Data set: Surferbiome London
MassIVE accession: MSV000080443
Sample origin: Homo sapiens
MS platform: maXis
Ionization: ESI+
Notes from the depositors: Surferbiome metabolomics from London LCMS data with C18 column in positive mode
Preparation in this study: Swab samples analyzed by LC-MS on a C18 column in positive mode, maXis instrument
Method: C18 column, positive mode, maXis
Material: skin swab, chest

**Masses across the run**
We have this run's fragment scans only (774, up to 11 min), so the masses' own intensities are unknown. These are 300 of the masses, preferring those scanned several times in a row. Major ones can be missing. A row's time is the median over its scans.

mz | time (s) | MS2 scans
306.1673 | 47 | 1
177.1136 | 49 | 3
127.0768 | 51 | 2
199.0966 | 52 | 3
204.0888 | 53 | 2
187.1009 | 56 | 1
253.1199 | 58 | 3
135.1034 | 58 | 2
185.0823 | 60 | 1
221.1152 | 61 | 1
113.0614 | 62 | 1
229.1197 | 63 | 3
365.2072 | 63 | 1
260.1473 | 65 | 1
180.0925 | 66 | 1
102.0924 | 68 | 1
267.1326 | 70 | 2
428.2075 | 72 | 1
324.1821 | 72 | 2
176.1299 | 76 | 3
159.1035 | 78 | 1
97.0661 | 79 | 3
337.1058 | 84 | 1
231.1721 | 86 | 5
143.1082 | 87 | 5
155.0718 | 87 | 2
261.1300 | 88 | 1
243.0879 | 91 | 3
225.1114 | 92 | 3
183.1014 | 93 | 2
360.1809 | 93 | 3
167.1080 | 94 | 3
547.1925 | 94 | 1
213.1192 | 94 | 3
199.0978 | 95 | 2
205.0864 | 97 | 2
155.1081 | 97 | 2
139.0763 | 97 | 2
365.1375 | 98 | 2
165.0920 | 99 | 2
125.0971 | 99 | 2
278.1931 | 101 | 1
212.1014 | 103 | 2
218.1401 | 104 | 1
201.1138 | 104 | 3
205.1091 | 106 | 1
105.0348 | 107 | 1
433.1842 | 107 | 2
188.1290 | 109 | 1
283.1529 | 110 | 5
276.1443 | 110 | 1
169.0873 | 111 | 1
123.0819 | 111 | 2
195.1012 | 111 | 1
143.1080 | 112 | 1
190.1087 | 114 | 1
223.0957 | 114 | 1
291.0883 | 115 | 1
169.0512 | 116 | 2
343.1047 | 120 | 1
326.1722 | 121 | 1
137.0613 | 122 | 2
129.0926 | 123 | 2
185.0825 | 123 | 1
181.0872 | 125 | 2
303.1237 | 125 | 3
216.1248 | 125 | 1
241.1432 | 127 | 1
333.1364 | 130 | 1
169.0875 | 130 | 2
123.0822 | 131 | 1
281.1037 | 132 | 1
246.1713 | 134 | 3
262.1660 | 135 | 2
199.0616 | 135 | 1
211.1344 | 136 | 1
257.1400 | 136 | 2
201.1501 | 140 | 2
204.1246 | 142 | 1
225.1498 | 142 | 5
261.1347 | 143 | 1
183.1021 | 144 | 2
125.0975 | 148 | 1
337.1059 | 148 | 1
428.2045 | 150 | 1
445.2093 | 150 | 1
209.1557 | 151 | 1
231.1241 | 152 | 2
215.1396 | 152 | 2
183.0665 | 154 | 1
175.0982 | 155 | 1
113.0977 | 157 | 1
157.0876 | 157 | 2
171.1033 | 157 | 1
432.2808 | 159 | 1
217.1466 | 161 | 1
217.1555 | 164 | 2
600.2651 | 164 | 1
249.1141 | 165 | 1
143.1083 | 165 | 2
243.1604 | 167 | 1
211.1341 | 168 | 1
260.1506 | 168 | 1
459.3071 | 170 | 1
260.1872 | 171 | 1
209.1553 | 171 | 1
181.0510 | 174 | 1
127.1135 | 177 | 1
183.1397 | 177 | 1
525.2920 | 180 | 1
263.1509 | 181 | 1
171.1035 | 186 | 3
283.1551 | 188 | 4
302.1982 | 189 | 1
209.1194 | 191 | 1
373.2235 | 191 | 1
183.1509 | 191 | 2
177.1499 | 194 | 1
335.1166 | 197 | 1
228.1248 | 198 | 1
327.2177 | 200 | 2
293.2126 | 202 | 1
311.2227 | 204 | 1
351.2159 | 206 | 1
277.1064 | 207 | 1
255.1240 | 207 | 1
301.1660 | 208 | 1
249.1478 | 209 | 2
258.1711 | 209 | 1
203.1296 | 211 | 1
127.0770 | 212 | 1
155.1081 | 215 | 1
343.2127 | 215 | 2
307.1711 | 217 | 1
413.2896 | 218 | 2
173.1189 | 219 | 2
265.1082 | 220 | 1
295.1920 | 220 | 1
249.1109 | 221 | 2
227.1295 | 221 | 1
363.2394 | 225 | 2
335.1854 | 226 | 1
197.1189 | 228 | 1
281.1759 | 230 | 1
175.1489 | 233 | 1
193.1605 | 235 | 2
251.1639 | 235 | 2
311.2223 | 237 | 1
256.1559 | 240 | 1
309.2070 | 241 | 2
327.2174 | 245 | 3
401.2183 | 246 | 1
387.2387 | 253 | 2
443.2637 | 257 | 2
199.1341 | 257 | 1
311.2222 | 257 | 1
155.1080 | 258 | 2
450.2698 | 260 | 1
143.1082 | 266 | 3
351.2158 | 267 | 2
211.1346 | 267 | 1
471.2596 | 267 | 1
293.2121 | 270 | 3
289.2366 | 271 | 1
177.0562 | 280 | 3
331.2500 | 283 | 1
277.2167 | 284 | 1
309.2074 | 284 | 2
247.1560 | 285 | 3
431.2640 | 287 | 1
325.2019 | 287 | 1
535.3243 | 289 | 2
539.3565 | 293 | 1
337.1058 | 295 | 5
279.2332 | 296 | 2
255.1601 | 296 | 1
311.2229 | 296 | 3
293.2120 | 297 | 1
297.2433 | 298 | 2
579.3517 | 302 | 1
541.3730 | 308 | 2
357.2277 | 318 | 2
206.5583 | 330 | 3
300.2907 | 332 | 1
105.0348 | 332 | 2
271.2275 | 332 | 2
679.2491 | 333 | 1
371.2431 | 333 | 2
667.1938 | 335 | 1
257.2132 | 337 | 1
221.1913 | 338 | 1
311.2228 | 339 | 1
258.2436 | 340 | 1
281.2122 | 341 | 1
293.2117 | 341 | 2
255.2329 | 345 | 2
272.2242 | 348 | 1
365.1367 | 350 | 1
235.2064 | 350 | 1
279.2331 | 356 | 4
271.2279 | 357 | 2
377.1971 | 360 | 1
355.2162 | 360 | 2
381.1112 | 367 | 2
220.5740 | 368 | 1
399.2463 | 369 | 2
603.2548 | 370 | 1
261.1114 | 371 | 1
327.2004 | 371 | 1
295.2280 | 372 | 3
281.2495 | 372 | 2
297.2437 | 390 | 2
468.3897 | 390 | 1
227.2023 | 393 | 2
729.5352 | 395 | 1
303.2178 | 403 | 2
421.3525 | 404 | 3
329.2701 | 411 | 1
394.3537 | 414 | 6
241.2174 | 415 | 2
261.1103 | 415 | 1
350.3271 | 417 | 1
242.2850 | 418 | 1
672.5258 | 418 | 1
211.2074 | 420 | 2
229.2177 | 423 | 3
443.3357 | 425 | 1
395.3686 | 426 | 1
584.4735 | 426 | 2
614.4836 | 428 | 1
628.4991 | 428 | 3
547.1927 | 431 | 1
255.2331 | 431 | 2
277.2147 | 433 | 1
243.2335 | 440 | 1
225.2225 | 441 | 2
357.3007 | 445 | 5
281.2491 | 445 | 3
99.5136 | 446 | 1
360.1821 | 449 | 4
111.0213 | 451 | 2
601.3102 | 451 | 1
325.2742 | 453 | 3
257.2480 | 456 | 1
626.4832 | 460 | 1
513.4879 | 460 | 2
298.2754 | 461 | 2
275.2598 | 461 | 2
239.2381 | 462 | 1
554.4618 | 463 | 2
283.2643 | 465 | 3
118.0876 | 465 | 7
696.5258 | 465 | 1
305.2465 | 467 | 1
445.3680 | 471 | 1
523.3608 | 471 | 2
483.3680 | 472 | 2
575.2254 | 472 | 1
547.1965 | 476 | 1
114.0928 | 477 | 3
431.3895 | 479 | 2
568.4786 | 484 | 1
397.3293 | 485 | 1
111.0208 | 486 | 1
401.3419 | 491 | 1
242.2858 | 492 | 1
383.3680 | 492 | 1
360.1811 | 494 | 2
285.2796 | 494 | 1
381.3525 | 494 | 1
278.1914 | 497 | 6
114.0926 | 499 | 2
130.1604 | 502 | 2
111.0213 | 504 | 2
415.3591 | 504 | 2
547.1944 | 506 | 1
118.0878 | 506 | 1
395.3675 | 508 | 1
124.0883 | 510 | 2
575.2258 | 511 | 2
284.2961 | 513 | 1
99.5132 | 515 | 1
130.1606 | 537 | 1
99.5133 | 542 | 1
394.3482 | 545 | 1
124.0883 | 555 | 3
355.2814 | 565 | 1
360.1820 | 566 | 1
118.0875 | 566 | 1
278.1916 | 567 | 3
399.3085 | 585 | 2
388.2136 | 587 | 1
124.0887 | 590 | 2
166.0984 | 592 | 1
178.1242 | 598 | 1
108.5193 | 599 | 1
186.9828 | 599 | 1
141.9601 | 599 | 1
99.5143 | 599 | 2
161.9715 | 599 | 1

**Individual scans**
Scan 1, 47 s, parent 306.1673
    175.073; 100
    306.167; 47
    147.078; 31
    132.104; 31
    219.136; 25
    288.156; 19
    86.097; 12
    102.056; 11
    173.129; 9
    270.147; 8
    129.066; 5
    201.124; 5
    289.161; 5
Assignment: Ion C12H24N3O6+, likely [M+H]+ of C12H23N3O6; structure open. Estimated probability 0.96. Likely class: Polypeptides.
Peak assignments: m/z 86.097 C5H12N+ | m/z 147.078 C8H9N3+• | m/z 175.073 C9H9N3O+• | m/z 201.124 C9H17N2O3+ | m/z 306.167 C12H24N3O6+ (precursor)
Possible structures for C12H23N3O6 [M+H]+ (probability): Ser-Ser-Leu, CC(C)CC(NC(=O)C(CO)NC(=O)C(N)CO)C(=O)O (0.49) | Ser-Ser-Ile, CCC(C)C(NC(=O)C(CO)NC(=O)C(N)CO)C(=O)O (0.10) | other (0.41)

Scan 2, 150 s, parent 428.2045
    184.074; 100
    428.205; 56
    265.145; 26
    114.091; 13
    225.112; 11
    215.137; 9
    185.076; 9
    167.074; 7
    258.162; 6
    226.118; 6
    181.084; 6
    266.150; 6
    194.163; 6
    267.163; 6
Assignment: A weak lead: LPC 9:1;O2, C17H34NO9P, [M+H]+. This scan alone may not settle the call. Estimated probability 0.64.
Peak assignments: m/z 114.091 C6H12NO+ | m/z 181.084 C10H13O3+ | m/z 225.112 C12H17O4+ | m/z 428.205 C17H35NO9P+ (precursor)

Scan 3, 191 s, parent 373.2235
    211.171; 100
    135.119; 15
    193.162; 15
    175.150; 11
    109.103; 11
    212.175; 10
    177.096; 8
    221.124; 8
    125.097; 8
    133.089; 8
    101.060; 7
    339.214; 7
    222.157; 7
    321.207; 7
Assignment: Ion C19H33O7+, likely [M+H]+ of C19H32O7; structure open.

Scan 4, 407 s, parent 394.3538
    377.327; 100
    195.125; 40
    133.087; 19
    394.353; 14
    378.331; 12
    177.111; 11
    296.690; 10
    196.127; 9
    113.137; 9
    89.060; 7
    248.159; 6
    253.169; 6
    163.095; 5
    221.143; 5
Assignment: Ion C21H48NO5+, likely [M+NH4]+ of C21H44O5; structure open. This scan alone may not settle the call. Estimated probability 0.90.
Peak assignments: m/z 163.095 C7H15O4+ | m/z 377.327 C21H45O5+ (NH3 lost) | m/z 394.353 C21H48NO5+ (precursor)
Possible structures for C21H44O5 [M+NH4]+ (probability): 2-[2-[2-(2-tridecoxyethoxy)ethoxy]ethoxy]ethanol, CCCCCCCCCCCCCOCCOCCOCCOCCO (0.21) | 2-[2-[2-[2-(11-methyldodecoxy)ethoxy]ethoxy]ethoxy]ethanol, CC(C)CCCCCCCCCCOCCOCCOCCOCCO (0.09) | CCCCCCCCCC(C)CCOCCOCCOCCOCCO (in silico) (0.03) | other (0.67)

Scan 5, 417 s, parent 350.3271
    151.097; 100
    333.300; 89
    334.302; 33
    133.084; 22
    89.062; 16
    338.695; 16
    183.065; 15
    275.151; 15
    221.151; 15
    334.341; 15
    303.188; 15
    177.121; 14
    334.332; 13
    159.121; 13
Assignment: Ion C19H44NO4+, likely [M+NH4]+ of C19H40O4; structure open. Some main peaks are unassigned, so the spectrum may be mixed.

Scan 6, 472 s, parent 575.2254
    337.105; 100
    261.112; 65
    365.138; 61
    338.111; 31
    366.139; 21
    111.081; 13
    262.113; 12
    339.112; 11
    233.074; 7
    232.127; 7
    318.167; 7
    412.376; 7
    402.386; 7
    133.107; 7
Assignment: Ion C31H36NaO9+, likely [M+Na]+ of C31H36O9; structure open. Estimated probability 0.74.
Peak assignments: m/z 111.081 C7H11O+ | m/z 261.112 C15H17O4+ | m/z 365.138 C22H21O5+

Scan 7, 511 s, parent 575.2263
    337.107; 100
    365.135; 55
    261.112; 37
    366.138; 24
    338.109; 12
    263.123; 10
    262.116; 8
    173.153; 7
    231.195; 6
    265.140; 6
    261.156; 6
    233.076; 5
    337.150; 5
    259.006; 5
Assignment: Ion C31H36NaO9+, likely [M+Na]+ of C31H36O9; structure open. Estimated probability 0.75.
Peak assignments: m/z 173.153 C10H21O2+ | m/z 231.195 C13H27O3+ | m/z 233.076 C11H14NaO4+ | m/z 261.112 C15H17O4+ | m/z 263.123 C13H20NaO4+ | m/z 265.140 C13H22NaO4+ | m/z 337.107 C20H17O5+ | m/z 365.135 C20H22NaO5+

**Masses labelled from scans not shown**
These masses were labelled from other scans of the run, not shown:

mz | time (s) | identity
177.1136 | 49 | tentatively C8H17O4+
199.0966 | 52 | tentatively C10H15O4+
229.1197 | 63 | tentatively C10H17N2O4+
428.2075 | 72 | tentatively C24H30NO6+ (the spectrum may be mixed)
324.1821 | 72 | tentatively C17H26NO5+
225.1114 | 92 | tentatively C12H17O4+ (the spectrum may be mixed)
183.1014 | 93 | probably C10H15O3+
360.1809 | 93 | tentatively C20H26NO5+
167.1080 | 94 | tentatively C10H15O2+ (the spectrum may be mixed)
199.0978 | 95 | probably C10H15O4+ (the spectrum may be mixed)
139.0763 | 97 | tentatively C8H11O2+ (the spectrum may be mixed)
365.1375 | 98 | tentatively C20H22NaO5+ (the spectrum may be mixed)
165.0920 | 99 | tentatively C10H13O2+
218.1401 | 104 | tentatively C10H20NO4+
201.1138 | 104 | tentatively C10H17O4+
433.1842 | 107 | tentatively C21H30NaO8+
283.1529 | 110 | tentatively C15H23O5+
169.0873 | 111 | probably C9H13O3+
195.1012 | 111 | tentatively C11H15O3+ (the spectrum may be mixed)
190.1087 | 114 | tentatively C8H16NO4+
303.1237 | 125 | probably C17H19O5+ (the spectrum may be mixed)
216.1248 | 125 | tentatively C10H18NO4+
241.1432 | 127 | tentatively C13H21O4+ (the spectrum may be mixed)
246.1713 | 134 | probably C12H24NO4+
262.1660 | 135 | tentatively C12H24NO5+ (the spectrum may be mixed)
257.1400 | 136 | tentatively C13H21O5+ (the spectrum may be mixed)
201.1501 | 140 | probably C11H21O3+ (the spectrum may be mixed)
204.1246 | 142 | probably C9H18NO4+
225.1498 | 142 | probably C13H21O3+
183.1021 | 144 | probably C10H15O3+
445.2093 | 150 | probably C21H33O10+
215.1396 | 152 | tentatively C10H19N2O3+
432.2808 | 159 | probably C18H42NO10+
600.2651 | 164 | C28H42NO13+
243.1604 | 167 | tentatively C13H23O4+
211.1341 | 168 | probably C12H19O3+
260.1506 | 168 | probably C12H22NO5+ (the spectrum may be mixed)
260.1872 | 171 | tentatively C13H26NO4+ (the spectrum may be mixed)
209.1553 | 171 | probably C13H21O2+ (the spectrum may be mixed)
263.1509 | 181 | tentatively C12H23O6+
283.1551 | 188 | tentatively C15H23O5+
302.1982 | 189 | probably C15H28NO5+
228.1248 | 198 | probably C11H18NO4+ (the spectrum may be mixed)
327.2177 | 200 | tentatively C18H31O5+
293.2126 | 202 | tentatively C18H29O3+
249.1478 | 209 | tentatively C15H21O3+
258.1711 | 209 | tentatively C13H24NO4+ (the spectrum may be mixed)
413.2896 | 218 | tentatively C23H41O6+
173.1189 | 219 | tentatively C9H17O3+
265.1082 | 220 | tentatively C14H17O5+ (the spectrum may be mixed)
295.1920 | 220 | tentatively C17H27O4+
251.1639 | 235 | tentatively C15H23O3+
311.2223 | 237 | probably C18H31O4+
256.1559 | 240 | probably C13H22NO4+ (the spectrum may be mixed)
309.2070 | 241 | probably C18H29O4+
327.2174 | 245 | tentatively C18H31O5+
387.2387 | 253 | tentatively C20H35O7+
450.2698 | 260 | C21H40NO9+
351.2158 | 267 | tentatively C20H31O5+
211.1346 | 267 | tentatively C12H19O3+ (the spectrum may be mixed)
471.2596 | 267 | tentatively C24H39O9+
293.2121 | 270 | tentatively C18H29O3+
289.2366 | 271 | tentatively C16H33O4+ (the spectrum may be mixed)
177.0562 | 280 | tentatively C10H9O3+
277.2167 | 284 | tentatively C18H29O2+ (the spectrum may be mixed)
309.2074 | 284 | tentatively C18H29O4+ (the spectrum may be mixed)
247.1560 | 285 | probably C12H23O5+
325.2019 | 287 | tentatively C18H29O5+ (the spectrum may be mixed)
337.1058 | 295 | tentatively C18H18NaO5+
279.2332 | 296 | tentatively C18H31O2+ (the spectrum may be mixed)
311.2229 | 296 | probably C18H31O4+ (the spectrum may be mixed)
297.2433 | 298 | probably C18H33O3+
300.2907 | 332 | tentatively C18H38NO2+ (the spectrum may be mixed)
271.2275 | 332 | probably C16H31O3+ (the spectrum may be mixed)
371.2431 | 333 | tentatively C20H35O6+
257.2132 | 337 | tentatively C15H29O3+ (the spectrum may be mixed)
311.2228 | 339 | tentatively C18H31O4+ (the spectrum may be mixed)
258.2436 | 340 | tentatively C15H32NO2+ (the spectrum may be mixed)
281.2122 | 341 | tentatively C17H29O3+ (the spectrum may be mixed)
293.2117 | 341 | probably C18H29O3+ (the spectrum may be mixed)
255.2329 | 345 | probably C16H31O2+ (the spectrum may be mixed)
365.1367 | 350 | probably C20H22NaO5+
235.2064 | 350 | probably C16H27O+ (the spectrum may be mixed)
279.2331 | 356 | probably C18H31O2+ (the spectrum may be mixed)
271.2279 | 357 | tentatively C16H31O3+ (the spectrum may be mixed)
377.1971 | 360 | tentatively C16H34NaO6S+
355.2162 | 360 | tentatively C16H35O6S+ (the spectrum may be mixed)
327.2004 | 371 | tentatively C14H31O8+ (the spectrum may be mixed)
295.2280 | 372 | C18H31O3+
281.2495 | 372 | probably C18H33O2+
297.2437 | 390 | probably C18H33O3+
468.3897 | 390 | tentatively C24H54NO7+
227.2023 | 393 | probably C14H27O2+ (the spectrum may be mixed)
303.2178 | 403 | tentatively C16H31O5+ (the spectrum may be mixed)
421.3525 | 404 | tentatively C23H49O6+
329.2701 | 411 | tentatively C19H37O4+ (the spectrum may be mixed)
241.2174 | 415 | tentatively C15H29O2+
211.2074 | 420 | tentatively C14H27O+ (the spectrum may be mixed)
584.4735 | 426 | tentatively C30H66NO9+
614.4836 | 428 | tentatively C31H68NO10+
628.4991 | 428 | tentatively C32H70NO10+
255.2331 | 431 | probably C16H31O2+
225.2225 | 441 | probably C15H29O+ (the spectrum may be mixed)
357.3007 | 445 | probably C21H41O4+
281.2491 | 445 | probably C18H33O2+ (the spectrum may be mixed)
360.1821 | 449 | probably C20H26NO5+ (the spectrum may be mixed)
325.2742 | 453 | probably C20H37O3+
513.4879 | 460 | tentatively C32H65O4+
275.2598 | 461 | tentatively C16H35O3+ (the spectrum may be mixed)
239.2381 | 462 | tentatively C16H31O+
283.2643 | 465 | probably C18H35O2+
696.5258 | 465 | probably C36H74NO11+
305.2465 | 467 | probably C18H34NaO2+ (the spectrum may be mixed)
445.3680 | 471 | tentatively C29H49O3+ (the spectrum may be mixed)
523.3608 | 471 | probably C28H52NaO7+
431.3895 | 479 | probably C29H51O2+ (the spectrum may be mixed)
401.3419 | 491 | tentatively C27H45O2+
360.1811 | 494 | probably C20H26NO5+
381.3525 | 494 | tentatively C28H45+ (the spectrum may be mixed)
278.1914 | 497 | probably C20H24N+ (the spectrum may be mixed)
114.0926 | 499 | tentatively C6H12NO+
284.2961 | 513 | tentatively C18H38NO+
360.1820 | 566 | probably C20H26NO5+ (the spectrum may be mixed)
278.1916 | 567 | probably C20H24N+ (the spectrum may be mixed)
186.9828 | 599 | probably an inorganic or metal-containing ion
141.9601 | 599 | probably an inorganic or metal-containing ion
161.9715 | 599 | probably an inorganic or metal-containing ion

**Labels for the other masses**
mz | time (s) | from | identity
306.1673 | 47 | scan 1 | probably C12H23N3O6 [M+H]+
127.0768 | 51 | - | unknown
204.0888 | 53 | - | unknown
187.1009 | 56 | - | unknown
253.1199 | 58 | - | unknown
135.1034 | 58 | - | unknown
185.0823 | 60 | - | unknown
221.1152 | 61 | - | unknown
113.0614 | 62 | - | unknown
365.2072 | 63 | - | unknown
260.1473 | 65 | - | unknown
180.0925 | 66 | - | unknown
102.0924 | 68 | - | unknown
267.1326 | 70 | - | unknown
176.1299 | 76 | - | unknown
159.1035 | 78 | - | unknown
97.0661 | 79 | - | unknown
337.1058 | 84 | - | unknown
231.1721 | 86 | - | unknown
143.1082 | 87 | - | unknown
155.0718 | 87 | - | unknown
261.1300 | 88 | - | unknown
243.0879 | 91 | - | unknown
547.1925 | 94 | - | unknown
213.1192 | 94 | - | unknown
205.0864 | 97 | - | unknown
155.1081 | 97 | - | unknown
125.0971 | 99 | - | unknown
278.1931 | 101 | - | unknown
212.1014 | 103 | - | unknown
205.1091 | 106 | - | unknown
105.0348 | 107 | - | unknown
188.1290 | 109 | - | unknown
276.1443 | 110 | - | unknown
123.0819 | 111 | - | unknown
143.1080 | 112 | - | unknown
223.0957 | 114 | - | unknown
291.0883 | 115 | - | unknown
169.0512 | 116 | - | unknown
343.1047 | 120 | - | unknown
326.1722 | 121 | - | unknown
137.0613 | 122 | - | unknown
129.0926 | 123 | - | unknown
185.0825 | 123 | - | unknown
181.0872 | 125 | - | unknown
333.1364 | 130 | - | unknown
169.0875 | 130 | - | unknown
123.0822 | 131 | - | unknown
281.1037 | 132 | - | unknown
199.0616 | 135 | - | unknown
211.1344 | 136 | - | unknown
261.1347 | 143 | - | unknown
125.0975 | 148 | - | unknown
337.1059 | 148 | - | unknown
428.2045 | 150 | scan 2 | tentatively LPC 9:1;O2, C17H34NO9P [M+H]+
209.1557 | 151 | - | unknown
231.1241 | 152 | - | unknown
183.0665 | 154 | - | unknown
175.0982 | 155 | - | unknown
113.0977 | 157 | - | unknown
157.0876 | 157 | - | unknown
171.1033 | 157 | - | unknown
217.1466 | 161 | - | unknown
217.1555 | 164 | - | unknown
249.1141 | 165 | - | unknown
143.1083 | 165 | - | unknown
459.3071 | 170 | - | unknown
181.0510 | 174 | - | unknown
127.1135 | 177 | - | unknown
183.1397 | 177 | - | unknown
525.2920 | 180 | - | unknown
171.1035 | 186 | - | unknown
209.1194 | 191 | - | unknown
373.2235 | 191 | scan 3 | probably C19H32O7 [M+H]+
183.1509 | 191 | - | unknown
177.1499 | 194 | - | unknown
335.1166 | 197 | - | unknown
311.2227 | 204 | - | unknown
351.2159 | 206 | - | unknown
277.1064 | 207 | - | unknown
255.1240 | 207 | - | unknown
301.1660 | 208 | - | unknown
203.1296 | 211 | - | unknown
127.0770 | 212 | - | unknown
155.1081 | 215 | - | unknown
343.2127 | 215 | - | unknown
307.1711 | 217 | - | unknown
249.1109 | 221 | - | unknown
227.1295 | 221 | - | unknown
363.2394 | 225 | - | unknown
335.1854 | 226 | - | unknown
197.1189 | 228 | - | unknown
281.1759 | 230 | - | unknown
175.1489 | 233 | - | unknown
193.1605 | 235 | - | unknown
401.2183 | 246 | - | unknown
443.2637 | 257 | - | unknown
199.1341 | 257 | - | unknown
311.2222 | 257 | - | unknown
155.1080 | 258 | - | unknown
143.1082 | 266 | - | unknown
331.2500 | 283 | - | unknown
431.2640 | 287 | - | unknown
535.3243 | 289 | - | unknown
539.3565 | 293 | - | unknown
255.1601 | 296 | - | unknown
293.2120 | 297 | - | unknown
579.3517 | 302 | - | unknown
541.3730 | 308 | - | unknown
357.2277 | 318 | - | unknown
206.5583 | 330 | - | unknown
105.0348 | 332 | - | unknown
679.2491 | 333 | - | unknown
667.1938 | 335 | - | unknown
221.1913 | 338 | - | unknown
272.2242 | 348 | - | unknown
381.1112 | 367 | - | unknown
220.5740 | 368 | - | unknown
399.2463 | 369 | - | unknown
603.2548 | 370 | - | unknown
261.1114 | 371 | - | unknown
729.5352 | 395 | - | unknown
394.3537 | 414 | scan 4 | probably C21H44O5 [M+NH4]+
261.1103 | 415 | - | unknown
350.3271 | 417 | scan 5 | probably C19H40O4 [M+NH4]+ (the spectrum may be mixed)
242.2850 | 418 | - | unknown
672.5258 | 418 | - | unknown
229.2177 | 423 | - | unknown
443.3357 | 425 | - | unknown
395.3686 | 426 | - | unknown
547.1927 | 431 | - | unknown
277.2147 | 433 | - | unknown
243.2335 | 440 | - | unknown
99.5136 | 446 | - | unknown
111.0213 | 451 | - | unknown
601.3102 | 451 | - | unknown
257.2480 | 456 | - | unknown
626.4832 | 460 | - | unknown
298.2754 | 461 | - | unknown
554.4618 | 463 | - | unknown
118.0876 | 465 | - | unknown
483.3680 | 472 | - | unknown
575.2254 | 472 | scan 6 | probably C31H36O9 [M+Na]+
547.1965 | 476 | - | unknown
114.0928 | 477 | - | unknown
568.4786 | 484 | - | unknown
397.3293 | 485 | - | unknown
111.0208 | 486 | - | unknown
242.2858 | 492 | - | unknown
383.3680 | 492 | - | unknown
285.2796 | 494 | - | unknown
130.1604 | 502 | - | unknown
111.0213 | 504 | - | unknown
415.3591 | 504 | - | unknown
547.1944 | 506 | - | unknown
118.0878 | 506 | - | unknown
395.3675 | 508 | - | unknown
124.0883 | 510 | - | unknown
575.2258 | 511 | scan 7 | probably C31H36O9 [M+Na]+
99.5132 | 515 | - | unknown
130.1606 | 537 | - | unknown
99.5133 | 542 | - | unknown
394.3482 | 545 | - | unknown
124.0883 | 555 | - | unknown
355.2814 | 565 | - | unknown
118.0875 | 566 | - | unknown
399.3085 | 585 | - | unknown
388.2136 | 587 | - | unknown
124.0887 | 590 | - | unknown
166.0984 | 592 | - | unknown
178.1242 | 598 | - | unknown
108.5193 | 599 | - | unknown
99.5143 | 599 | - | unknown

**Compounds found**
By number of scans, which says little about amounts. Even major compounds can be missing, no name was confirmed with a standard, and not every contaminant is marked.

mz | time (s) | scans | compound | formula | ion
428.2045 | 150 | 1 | tentatively LPC 9:1;O2 | C17H34NO9P | [M+H]+